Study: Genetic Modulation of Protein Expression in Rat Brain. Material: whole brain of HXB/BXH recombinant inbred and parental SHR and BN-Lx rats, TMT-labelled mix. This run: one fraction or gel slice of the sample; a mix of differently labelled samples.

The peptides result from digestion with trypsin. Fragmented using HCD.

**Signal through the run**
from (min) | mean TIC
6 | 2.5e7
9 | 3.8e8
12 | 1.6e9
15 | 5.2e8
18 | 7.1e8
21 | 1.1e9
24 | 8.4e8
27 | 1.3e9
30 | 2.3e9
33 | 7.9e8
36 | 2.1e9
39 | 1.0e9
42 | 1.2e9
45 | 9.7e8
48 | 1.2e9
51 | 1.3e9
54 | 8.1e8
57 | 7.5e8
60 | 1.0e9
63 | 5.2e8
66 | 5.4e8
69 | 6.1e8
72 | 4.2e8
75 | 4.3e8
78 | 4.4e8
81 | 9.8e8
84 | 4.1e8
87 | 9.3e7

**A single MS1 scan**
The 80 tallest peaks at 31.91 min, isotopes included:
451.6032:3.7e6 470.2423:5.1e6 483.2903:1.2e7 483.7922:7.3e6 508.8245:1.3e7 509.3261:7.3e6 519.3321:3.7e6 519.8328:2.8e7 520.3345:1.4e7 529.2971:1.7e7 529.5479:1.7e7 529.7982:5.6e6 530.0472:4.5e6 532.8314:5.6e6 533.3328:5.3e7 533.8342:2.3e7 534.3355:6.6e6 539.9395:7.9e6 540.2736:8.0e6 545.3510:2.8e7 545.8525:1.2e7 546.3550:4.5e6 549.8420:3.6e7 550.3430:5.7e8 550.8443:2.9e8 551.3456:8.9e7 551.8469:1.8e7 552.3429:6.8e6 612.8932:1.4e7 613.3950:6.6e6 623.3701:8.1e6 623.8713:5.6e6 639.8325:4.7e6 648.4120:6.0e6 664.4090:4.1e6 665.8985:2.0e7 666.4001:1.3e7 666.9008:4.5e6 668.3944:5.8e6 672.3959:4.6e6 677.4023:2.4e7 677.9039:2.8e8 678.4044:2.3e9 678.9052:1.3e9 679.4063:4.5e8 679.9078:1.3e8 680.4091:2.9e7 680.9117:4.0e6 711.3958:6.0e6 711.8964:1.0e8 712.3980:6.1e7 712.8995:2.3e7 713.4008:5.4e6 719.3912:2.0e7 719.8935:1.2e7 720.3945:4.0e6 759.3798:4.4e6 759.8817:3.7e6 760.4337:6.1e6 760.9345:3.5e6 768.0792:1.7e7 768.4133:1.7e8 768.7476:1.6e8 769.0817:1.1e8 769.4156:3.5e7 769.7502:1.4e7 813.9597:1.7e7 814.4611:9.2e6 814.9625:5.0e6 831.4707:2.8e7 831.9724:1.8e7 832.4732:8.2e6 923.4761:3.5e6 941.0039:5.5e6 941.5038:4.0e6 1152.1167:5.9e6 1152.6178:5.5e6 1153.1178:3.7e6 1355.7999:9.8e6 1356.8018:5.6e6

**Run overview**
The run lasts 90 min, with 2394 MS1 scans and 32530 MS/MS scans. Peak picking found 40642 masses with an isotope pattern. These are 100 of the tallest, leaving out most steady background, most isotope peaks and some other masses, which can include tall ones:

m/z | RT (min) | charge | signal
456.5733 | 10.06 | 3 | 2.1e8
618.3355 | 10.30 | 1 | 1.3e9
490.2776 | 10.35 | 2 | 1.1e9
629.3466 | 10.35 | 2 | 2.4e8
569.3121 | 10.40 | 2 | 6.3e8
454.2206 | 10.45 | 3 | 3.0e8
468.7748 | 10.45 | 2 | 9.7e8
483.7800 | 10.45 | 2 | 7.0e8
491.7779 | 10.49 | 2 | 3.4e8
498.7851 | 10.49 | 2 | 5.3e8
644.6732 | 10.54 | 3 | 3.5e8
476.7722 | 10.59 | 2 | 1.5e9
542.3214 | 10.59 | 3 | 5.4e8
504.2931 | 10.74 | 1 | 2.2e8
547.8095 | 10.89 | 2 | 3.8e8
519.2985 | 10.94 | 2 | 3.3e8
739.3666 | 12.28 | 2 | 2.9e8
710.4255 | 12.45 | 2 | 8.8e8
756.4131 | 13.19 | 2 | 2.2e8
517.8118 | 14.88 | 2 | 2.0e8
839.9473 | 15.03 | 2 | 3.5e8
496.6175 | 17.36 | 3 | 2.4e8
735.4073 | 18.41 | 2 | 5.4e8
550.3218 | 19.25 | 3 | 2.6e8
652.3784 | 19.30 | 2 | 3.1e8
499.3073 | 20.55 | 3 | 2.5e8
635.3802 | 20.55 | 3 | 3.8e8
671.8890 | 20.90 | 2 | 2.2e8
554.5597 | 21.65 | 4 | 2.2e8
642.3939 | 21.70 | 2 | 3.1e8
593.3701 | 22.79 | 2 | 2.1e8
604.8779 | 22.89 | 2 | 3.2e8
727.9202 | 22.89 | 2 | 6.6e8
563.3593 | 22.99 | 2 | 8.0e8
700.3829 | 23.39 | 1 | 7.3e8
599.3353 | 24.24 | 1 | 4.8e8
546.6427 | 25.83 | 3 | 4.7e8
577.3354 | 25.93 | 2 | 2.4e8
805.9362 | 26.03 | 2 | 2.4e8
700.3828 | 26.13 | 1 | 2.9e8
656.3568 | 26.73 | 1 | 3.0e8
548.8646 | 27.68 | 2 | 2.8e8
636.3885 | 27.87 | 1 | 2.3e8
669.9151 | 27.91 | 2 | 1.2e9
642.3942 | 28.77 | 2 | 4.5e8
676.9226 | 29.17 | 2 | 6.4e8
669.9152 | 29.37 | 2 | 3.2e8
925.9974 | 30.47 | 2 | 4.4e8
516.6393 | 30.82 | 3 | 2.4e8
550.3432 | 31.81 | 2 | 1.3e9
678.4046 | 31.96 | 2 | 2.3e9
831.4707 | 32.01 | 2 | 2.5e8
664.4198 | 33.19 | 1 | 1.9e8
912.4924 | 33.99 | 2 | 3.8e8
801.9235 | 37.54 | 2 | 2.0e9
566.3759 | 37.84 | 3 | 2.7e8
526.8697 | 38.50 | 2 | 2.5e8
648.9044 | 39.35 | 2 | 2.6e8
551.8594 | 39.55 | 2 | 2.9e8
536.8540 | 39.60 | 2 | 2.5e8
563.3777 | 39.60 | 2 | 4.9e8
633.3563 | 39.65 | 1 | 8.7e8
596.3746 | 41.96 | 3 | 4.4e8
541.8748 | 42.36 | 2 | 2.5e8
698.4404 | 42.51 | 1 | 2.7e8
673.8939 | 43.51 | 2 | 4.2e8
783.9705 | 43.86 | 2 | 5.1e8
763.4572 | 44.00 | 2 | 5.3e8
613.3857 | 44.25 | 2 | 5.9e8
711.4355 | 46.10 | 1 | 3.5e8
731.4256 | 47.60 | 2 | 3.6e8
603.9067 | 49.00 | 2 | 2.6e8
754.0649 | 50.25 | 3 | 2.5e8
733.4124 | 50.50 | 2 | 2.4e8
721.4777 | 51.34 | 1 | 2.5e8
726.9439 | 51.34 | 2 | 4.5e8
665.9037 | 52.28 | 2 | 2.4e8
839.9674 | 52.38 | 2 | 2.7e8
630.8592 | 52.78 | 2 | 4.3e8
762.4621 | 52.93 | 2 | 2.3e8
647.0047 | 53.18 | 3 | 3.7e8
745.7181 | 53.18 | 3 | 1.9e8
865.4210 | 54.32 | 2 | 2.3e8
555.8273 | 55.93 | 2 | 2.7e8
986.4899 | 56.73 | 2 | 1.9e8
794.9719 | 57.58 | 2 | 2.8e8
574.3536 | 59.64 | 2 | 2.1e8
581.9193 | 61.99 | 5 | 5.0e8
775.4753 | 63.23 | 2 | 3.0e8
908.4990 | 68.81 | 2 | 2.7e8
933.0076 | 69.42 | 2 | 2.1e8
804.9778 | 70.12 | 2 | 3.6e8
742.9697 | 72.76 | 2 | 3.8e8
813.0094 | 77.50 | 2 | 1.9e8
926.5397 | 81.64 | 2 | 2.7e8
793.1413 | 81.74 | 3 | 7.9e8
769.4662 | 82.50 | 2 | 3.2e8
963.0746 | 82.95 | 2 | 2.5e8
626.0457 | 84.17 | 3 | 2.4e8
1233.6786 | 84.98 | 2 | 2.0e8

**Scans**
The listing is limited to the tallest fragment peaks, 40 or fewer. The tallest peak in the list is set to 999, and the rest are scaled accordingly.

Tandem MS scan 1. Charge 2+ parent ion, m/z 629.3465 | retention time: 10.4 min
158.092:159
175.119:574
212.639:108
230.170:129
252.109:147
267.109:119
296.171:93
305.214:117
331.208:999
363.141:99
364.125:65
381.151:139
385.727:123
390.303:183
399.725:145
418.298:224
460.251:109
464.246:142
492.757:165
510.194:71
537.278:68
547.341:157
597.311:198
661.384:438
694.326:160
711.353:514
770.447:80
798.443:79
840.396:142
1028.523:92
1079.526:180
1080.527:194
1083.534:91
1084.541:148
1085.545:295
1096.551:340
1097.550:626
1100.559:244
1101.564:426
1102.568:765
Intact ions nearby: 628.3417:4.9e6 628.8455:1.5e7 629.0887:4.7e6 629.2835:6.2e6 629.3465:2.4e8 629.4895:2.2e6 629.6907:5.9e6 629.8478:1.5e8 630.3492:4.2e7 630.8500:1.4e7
Likeliest peptide: [TMTpro]-IENHEGVR
Est. probability: 99%
Other contenders: none found
Assigned peaks:
- 331.21: y3
- 175.12: y1
- 711.35: y6
- 661.38: b3
- 418.30: b1
- 597.31: y5
- 390.30: a1
- 492.76: b6^2
- 694.33: y6-NH3
- 158.09: y1-NH3
- 547.34: b2
- 252.11: int. NH
- 399.73: b4^2
- 840.40: y7
- 464.25: b5^2
- 381.15: int. ENH
- 267.11: int. HE
- 305.21: whole tag
- 460.25: y4
- 363.14: int. ENH-H2O
- 770.45: a4
- 798.44: b4
- 510.19: int. ENHE

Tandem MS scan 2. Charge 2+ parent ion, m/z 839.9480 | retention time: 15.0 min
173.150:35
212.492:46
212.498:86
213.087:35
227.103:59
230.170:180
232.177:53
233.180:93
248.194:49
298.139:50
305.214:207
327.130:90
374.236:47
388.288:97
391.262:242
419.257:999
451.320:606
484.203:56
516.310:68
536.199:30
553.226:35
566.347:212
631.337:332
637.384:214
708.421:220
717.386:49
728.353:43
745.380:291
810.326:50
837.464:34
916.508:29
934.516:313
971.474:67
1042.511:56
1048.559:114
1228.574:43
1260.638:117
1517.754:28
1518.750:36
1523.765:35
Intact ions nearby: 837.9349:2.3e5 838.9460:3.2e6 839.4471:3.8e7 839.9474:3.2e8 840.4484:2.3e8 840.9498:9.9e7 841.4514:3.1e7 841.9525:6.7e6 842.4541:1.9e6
Likeliest peptide: [TMTpro]-NPDNPEAADK[TMTpro]
Est. probability: 99%
Other contenders: none found
Assigned peaks:
- 419.26: b1
- 451.32: y1
- 631.34: b3
- 934.52: y6
- 745.38: b4
- 391.26: a1
- 708.42: y4
- 637.38: y3
- 566.35: y2
- 305.21: whole tag
- 1260.64: y9
- 1048.56: y7
- 327.13: int. PDN
- 516.31: b2
- 971.47: b6
- 227.10: int. PE
- 484.20: int. PEAAD
- 1042.51: b7
- 298.14: int. PEA
- 717.39: a4
- 1228.57: b9
- 728.35: b4-NH3
- 213.09: int. PD
- 553.23: int. PDNPE
- 837.46: y5
- 916.51: y6-H2O

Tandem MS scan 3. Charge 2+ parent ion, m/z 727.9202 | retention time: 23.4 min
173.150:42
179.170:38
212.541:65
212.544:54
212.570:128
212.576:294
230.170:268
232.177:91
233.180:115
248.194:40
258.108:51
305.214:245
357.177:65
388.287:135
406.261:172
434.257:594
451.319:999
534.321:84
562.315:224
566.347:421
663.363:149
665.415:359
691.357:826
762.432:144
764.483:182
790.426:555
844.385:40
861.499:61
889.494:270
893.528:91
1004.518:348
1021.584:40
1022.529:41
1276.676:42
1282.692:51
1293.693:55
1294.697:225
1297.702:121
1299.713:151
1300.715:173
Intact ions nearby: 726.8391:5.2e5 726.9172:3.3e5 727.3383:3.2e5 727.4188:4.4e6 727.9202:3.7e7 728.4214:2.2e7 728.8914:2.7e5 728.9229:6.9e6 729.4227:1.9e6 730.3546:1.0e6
Likeliest peptide: [TMTpro]-EQEVVDK[TMTpro]
Est. probability: 99%
Other contenders: none found
Assigned peaks:
- 451.32: y1
- 691.36: b3
- 434.26: b1
- 790.43: b4
- 566.35: y2
- 665.42: y3
- 1004.52: b6
- 889.49: b5
- 305.21: whole tag
- 562.32: b2
- 764.48: y4
- 406.26: a1
- 663.36: a3
- 762.43: a4
- 893.53: y5
- 534.32: a2
- 357.18: int. QEV
- 861.50: a5
- 258.11: int. QE
- 1021.58: y6

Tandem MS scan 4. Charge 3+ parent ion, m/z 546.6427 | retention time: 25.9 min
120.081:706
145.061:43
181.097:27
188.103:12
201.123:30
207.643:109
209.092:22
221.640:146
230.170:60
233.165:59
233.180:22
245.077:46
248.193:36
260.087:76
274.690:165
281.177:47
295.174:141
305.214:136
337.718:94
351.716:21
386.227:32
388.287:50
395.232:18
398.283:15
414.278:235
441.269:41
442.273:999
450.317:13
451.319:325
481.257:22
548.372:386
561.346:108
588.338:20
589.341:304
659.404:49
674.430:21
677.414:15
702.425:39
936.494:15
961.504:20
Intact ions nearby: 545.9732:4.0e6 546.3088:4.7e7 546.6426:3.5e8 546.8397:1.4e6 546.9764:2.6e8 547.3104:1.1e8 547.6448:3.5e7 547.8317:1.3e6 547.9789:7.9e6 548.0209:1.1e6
Likeliest peptide: [TMTpro]-HFISGDEPK[TMTpro]
Est. probability: 99%
Other contenders: none found
Assigned peaks:
- 442.27: b1
- 120.08: F immonium
- 548.37: y2
- 451.32: y1
- 589.34: b2
- 414.28: a1
- 274.69: y2^2
- 221.64: b1^2
- 295.17: b2^2
- 305.21: whole tag
- 561.35: a2
- 260.09: int. SGD
- 659.40: y3-H2O
- 245.08: int. DE
- 145.06: int. SG
- 702.43: b3
- 386.23: b4-H2O^2
- 201.12: int. IS
- 481.26: b6^2
- 674.43: a3
- 351.72: b3^2
- 961.50: b6
- 395.23: b4^2
- 936.49: y6
- 677.41: y3

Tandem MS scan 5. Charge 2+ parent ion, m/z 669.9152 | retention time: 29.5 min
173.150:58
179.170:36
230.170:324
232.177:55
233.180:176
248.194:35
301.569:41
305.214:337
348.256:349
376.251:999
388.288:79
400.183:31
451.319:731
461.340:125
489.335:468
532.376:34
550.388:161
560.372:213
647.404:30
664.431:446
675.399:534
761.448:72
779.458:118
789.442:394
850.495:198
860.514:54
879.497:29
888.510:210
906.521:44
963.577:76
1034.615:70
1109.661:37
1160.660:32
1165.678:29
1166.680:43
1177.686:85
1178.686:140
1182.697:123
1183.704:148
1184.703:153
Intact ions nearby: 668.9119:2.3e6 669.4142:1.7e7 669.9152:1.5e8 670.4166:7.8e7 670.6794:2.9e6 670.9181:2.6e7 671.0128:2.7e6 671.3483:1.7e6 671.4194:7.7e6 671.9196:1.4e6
Likeliest peptide: [TMTpro]-AIADNVK[TMTpro]
Est. probability: 99%
Other contenders: none found
Assigned peaks:
- 376.25: b1
- 451.32: y1
- 675.40: b4
- 489.34: b2
- 664.43: y3
- 789.44: b5
- 348.26: a1
- 305.21: whole tag
- 560.37: b3
- 888.51: b6
- 850.50: y5
- 550.39: y2
- 461.34: a2
- 779.46: y4
- 963.58: y6
- 761.45: y4-H2O
- 860.51: a6
- 532.38: a3
- 400.18: int. ADNV
- 647.40: y3-NH3

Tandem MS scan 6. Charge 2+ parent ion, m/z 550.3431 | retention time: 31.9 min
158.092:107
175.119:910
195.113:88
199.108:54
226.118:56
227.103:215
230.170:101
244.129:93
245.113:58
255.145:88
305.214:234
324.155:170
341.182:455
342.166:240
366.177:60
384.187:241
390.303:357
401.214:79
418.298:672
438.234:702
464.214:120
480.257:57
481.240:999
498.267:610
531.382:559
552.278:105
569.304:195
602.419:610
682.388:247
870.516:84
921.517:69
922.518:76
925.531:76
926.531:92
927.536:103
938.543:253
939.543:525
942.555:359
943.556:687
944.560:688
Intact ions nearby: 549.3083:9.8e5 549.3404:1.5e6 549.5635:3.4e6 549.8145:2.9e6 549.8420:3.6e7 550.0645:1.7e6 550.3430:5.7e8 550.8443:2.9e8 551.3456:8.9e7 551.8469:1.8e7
Likeliest peptide: [TMTpro]-IIAPPER
Est. probability: 98%
Other contenders: none found
Assigned peaks:
- 481.24: y4-NH3
- 175.12: y1
- 418.30: b1
- 498.27: y4
- 602.42: b3
- 531.38: b2
- 390.30: a1
- 682.39: y6
- 384.19: y3-NH3
- 305.21: whole tag
- 227.10: int. PE
- 569.30: y5
- 324.16: int. PPE
- 158.09: y1-NH3
- 552.28: y5-NH3
- 195.11: int. PP
- 401.21: y3
- 480.26: y4-H2O
- 199.11: int. PE-CO

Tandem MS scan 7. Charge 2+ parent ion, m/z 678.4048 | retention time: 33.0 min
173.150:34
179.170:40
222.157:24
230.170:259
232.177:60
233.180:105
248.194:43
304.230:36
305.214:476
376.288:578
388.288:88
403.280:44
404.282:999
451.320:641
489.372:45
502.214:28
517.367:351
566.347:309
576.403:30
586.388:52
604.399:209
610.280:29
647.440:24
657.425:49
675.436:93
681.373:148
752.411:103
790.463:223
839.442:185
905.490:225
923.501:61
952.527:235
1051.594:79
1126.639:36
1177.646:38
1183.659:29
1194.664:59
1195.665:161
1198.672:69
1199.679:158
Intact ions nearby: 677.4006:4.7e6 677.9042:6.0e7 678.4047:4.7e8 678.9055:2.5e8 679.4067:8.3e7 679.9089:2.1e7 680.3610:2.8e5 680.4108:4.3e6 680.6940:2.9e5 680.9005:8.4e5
Likeliest peptide: [TMTpro]-VLSADDK[TMTpro]
Est. probability: 99%
Other contenders: none found
Assigned peaks:
- 404.28: b1
- 451.32: y1
- 376.29: a1
- 305.21: whole tag
- 517.37: b2
- 566.35: y2
- 952.53: y6
- 905.49: b6
- 790.46: b5
- 604.40: b3
- 839.44: y5
- 681.37: y3
- 752.41: y4
- 675.44: b4
- 586.39: b3-H2O
- 657.43: b4-H2O
- 489.37: a2
- 576.40: a3
- 647.44: a4

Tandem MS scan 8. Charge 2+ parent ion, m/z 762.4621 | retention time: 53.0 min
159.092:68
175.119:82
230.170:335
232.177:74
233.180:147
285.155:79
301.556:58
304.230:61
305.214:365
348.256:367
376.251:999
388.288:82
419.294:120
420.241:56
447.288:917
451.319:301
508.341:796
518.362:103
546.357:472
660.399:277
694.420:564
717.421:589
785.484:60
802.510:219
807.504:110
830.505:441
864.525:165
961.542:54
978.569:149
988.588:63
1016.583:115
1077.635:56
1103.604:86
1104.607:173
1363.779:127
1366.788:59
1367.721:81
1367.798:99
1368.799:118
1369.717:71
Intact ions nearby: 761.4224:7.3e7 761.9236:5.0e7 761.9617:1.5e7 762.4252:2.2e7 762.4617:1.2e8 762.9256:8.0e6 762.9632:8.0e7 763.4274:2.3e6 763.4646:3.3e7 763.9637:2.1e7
Likeliest peptide: [TMTpro]-AAVNGLWGK[TMTpro]
Est. probability: 99%
Other contenders: none found
Assigned peaks:
- 376.25: b1
- 447.29: b2
- 508.34: y2
- 717.42: b5
- 694.42: y3
- 546.36: b3
- 830.51: b6
- 348.26: a1
- 305.21: whole tag
- 451.32: y1
- 660.40: b4
- 802.51: a6
- 864.53: y5
- 978.57: y6
- 419.29: a2
- 1016.58: b7
- 807.50: y4
- 518.36: a3
- 285.16: int. AVN
- 159.09: W immonium
- 988.59: a7
- 1077.64: y7
- 961.54: y6-NH3

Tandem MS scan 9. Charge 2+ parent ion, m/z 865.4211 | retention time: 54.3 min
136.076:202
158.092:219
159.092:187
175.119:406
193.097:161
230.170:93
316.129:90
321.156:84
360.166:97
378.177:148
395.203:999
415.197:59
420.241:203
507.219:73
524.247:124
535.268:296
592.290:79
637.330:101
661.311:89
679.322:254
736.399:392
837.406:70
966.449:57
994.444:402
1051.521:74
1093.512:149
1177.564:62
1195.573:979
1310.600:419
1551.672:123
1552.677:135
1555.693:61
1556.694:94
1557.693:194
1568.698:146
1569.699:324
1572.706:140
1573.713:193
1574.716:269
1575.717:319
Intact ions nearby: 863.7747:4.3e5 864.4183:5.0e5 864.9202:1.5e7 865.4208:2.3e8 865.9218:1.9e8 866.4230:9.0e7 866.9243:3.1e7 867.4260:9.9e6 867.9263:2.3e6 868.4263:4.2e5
Likeliest peptide: [TMTpro]-DDGSWEVIEGYR
Est. probability: 99%
Other contenders: none found
Assigned peaks:
- 395.20: y3
- 1195.57: y10
- 1310.60: y11
- 175.12: y1
- 994.44: b6
- 736.40: y6
- 535.27: b2
- 679.32: b4
- 158.09: y1-NH3
- 420.24: b1
- 136.08: Y immonium
- 159.09: W immonium
- 1093.51: b7
- 378.18: y3-NH3
- 524.25: y4
- 637.33: y5
- 316.13: int. WE
- 661.31: b4-H2O
- 321.16: y2-NH3
- 592.29: b3
- 1051.52: y8
- 507.22: y4-NH3
- 1177.56: y10-H2O
- 415.20: int. WEV
- 966.45: a6

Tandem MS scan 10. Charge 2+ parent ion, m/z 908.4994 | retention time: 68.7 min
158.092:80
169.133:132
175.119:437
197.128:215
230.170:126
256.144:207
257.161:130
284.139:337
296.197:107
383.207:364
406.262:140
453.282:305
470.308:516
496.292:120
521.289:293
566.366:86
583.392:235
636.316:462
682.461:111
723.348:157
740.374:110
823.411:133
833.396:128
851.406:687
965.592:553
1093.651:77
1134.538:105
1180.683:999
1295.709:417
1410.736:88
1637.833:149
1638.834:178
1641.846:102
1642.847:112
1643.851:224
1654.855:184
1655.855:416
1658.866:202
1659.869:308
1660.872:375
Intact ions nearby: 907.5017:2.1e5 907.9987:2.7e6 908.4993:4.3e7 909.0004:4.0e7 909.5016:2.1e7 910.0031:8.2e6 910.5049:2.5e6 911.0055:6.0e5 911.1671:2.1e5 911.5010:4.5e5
Likeliest peptide: [TMTpro]-TDDSQPWVLPVVR
Est. probability: 99%
Other contenders: none found
Assigned peaks:
- 1180.68: y10
- 851.41: b5
- 965.59: y8
- 470.31: y4
- 636.32: b3
- 175.12: y1
- 1295.71: y11
- 383.21: int. PWV
- 284.14: int. PW
- 453.28: y4-NH3
- 521.29: b2
- 583.39: y5
- 197.13: int. PV
- 256.14: int. PW-CO
- 723.35: b4
- 406.26: b1
- 823.41: a5
- 169.13: int. PV-CO
- 257.16: y2-NH3
- 833.40: b5-H2O
- 496.29: int. PWVL
- 682.46: y6
- 296.20: int. PVV
- 1134.54: b7
- 1410.74: y12
- 566.37: y5-NH3
- 158.09: y1-NH3
- 1093.65: y9

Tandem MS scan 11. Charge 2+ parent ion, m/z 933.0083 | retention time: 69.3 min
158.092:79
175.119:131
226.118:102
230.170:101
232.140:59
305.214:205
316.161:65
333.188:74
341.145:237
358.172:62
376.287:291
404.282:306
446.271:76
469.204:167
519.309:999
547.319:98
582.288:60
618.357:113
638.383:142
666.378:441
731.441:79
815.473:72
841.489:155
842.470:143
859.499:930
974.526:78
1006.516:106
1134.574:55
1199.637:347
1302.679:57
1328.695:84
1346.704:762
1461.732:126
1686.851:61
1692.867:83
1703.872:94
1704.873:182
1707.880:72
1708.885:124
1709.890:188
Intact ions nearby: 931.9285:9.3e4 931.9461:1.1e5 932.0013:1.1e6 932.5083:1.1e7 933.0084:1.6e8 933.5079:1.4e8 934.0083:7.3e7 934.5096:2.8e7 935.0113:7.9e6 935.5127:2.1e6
Likeliest peptide: [TMTpro]-VDFPQDQLATLTGR
Est. probability: 99%
Other contenders: none found
Assigned peaks:
- 519.31: b2
- 859.50: y8
- 1346.70: y12
- 666.38: b3
- 1199.64: y11
- 404.28: b1
- 376.29: a1
- 341.15: int. PQD
- 305.21: whole tag
- 469.20: int. PQDQ
- 841.49: y8-H2O
- 842.47: y8-NH3
- 638.38: a3
- 175.12: y1
- 1461.73: y13
- 618.36: y6
- 1006.52: b6
- 226.12: int. PQ
- 547.32: y5
- 1328.70: y12-H2O
- 731.44: y7
- 158.09: y1-NH3
- 974.53: y9
- 446.27: y4
- 333.19: y3
- 316.16: y3-NH3
- 582.29: int. PQDQL
- 232.14: y2
- 1134.57: b7

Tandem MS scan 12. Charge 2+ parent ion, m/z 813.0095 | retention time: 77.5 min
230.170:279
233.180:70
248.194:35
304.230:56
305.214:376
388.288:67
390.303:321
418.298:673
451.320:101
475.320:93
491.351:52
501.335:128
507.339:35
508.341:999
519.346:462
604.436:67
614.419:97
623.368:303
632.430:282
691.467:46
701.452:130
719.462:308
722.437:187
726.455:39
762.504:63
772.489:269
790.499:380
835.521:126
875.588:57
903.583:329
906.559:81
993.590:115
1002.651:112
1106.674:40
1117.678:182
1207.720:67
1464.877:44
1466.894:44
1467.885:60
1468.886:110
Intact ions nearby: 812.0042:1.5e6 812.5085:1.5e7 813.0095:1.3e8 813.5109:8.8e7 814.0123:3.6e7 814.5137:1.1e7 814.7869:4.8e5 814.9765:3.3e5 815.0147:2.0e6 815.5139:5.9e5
Likeliest peptide: [TMTpro]-LTLSALVDGK[TMTpro]
Est. probability: 99%
Other contenders: none found
Assigned peaks:
- 508.34: y2
- 418.30: b1
- 519.35: b2
- 790.50: b5
- 305.21: whole tag
- 903.58: b6
- 390.30: a1
- 719.46: b4
- 623.37: y3
- 632.43: b3
- 772.49: b5-H2O
- 722.44: y4
- 1117.68: b8
- 701.45: b4-H2O
- 501.34: b2-H2O
- 835.52: y5
- 993.59: y7
- 1002.65: b7
- 451.32: y1
- 614.42: b3-H2O
- 906.56: y6
- 604.44: a3
- 1207.72: y9
- 762.50: a5
- 875.59: a6
- 491.35: a2
- 691.47: a4
- 1106.67: y8

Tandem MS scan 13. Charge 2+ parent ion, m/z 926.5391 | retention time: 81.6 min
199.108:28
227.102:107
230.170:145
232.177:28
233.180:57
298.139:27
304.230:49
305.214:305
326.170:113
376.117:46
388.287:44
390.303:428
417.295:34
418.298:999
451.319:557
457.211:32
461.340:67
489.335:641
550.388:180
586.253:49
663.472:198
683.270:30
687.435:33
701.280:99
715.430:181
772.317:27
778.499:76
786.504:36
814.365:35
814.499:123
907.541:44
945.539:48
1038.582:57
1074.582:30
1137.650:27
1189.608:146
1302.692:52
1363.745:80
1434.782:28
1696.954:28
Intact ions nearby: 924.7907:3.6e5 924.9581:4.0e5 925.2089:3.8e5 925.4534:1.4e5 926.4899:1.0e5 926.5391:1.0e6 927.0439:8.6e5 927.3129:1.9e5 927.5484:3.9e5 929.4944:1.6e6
Likeliest peptide: [TMTpro]-LAPEVMEDLVK[TMTpro]
Est. probability: 99%
Other contenders: none found
Assigned peaks:
- 418.30: b1
- 489.34: b2
- 451.32: y1
- 390.30: a1
- 305.21: whole tag
- 663.47: y3
- 715.43: b4
- 550.39: y2
- 1189.61: b8
- 814.50: b5
- 326.17: int. PEV
- 227.10: int. PE
- 701.28: int. PEVMED
- 1363.75: y9
- 778.50: y4
- 461.34: a2
- 1038.58: y6
- 1302.69: b9
- 586.25: int. PEVME
- 945.54: b6
- 376.12: int. MED
- 907.54: y5
- 786.50: a5
- 687.44: a4
- 457.21: int. PEVM
- 1074.58: b7
- 199.11: int. PE-CO
- 1434.78: y10
- 298.14: int. APE
- 1137.65: y7

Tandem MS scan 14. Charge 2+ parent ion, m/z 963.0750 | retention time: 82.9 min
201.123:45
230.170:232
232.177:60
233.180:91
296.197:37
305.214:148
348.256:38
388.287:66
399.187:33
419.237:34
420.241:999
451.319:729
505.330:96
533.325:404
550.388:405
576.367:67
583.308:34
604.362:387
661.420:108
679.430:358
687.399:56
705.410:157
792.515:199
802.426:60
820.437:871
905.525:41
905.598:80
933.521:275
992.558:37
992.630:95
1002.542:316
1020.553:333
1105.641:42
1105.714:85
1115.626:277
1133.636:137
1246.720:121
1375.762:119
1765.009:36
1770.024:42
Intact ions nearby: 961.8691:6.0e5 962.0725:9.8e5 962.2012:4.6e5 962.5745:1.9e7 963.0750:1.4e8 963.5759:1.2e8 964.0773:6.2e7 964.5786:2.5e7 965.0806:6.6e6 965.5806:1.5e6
Likeliest peptide: [TMTpro]-DLATDLSLIEVK[TMTpro]
Est. probability: 99%
Other contenders: none found
Assigned peaks:
- 420.24: b1
- 820.44: b5
- 451.32: y1
- 550.39: y2
- 533.33: b2
- 604.36: b3
- 679.43: y3
- 1020.55: b7
- 1002.54: b7-H2O
- 1115.63: b8-H2O
- 933.52: b6
- 792.52: y4
- 705.41: b4
- 305.21: whole tag
- 1133.64: b8
- 1246.72: b9
- 1375.76: b10
- 661.42: y3-H2O
- 505.33: a2
- 992.63: y6
- 1105.71: y7
- 905.60: y5
- 576.37: a3
- 802.43: b5-H2O
- 687.40: b4-H2O
- 201.12: int. LS
- 1105.64: a8
- 905.53: a6
- 992.56: a7

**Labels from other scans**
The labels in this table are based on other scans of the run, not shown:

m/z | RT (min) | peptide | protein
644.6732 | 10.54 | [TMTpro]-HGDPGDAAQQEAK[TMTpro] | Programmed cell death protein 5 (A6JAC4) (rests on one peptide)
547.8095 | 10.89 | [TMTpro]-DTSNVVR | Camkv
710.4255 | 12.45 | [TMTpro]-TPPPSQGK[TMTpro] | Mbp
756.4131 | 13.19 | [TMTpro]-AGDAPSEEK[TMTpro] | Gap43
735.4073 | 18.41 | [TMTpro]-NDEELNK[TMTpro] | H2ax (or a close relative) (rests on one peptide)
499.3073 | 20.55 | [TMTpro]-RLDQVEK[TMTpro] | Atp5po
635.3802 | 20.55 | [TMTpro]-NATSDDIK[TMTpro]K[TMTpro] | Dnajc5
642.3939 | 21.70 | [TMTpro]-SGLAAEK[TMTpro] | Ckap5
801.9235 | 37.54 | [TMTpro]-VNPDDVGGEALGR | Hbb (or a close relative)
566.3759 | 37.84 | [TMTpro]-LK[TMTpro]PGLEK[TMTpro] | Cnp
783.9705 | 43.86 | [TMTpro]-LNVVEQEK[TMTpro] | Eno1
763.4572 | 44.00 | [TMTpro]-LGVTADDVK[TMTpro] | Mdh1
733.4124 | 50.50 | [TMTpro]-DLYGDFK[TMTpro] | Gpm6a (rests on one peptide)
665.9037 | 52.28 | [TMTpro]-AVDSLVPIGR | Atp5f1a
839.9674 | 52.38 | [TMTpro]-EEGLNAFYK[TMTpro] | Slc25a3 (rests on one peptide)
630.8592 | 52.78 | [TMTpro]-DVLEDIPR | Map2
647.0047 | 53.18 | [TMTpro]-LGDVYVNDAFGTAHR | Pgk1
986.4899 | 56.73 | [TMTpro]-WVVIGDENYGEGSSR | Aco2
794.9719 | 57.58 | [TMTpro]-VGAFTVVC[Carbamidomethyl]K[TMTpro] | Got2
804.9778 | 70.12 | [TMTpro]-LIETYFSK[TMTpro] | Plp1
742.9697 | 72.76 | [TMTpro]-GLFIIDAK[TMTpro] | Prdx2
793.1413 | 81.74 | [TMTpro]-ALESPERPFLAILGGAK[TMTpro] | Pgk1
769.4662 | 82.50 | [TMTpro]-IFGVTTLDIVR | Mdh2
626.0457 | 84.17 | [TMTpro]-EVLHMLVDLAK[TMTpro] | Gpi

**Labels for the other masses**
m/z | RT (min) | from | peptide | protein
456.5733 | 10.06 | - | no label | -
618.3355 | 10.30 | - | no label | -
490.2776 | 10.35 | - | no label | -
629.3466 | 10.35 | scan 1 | [TMTpro]-IENHEGVR | Pkm
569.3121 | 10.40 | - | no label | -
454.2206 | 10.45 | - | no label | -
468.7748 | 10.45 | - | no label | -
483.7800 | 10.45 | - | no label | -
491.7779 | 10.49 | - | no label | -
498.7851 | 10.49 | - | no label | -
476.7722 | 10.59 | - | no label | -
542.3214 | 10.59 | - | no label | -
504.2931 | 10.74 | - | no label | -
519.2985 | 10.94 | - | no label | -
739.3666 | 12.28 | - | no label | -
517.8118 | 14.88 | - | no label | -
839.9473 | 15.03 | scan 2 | [TMTpro]-NPDNPEAADK[TMTpro] | Dnajc5
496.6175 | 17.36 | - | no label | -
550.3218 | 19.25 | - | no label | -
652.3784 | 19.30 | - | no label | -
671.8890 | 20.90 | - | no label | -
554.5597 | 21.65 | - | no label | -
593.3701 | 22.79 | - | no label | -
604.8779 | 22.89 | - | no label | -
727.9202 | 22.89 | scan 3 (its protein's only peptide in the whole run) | [TMTpro]-EQEVVDK[TMTpro] | S100b (rests on one peptide)
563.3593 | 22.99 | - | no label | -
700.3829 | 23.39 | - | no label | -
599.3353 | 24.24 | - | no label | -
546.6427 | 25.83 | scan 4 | [TMTpro]-HFISGDEPK[TMTpro] | Cnp
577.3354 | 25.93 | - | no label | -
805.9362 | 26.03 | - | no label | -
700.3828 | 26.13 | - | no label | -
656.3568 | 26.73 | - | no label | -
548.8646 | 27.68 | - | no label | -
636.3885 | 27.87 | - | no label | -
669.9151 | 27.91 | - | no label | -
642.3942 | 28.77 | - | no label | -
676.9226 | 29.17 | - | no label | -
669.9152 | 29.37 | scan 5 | [TMTpro]-AIADNVK[TMTpro] | Tpi1
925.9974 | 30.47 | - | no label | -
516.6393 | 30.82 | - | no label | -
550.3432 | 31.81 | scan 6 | [TMTpro]-IIAPPER | Actg1 (or a close relative)
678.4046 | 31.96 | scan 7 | [TMTpro]-VLSADDK[TMTpro] | Hba1 (or a close relative)
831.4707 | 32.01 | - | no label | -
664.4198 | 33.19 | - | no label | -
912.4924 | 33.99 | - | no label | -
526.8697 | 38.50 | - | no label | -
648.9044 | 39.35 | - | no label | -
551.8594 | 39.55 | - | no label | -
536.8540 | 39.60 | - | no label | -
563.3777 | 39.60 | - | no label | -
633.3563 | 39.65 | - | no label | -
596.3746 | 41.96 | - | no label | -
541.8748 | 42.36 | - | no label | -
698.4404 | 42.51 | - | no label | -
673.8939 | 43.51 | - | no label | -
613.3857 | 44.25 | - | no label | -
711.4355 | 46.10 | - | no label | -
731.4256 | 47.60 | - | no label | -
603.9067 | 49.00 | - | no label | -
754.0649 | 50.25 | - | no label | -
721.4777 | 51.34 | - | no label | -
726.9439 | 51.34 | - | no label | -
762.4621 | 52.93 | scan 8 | [TMTpro]-AAVNGLWGK[TMTpro] | Hbb (or a close relative)
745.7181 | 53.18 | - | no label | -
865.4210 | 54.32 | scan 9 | [TMTpro]-DDGSWEVIEGYR | Glud1
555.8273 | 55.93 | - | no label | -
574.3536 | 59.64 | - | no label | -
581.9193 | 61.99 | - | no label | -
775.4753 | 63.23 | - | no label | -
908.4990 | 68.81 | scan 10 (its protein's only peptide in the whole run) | [TMTpro]-TDDSQPWVLPVVR | Got1 (rests on one peptide)
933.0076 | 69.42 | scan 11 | [TMTpro]-VDFPQDQLATLTGR | Mdh2
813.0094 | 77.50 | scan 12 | [TMTpro]-LTLSALVDGK[TMTpro] | Vdac3 (or a close relative)
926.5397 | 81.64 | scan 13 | [TMTpro]-LAPEVMEDLVK[TMTpro] | Vsnl1
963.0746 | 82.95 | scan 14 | [TMTpro]-DLATDLSLIEVK[TMTpro] | Map2
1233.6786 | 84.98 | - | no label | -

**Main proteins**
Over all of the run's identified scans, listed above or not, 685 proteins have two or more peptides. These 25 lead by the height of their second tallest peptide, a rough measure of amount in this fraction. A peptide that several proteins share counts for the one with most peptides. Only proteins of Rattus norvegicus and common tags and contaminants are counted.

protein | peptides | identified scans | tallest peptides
Phosphoglycerate kinase 1 (Pgk1, P16617) | 4 | 16 | 7.9e8 3.7e8 5.0e7
DnaJ homolog subfamily C member 5 (Dnajc5, P60905) | 2 | 6 | 3.8e8 3.5e8
2',3'-cyclic-nucleotide 3'-phosphodiesterase (Cnp, P13233) | 4 | 10 | 4.7e8 2.7e8 2.0e6
Microtubule-associated protein 2 (Map2, P15146) | 8 | 18 | 4.3e8 2.5e8 9.5e6
Hemoglobin subunit beta-1 (Hbb, P02091) | 5 | 35 | 2.0e9 2.3e8 1.7e8
Malate dehydrogenase, mitochondrial (Mdh2, P04636) | 4 | 21 | 3.2e8 2.1e8 1.8e7
Aconitate hydratase, mitochondrial (Aco2, Q9ER34) | 5 | 26 | 1.9e8 1.3e8 6.5e7
Triosephosphate isomerase (Tpi1, P48500) | 3 | 8 | 3.2e8 1.2e8 4.1e5
Malate dehydrogenase, cytoplasmic (Mdh1, O88989) | 2 | 12 | 5.3e8 9.5e7
Alpha-internexin (Ina, P23565) | 12 | 33 | 9.5e7 8.4e7 7.1e7
Spectrin beta chain (Sptbn1, A6JQC5) | 11 | 30 | 8.7e7 7.8e7 6.8e7
Calretinin (Calb2, P47728) | 2 | 7 | 1.6e8 6.5e7
Syntaxin-1B (Stx1b, P61265) | 4 | 11 | 6.4e7 6.4e7 3.4e6
ADP/ATP translocase 2 (Slc25a5, Q09073) | 7 | 14 | 1.1e8 6.2e7 4.9e6
ATP synthase F(1) complex subunit alpha, mitochondrial (Atp5f1a, P15999) | 7 | 20 | 2.4e8 6.1e7 3.1e7
Hexokinase-1 (Hk1, P05708) | 6 | 15 | 1.5e8 6.1e7 5.3e7
Heat shock cognate 71 kDa protein (Hspa8, P63018) | 7 | 12 | 7.0e7 5.8e7 1.4e7
Cytoplasmic dynein 1 heavy chain 1 (Dync1h1, P38650) | 12 | 19 | 6.1e7 5.6e7 2.4e7
AP-2 complex subunit beta (Ap2b1, P62944) | 5 | 20 | 1.6e8 5.3e7 1.5e7
Citrate synthase, mitochondrial (Cs, Q8VHF5) | 3 | 10 | 1.4e8 5.0e7 8.7e5
Sodium/calcium exchanger 2 (Slc8a2, P48768) | 4 | 8 | 8.4e7 5.0e7 5.3e6
Spectrin alpha chain, non-erythrocytic 1 (Sptan1, P16086) | 12 | 24 | 1.7e8 4.3e7 3.3e7
cGMP-dependent 3',5'-cyclic phosphodiesterase (Pde2a, Q01062) | 3 | 5 | 5.7e7 4.2e7 1.8e6
Lamin-B1 (Lmnb1, P70615) | 2 | 5 | 6.9e7 4.1e7
Myelin basic protein (Mbp, P02688) | 7 | 44 | 8.8e8 3.9e7 3.3e7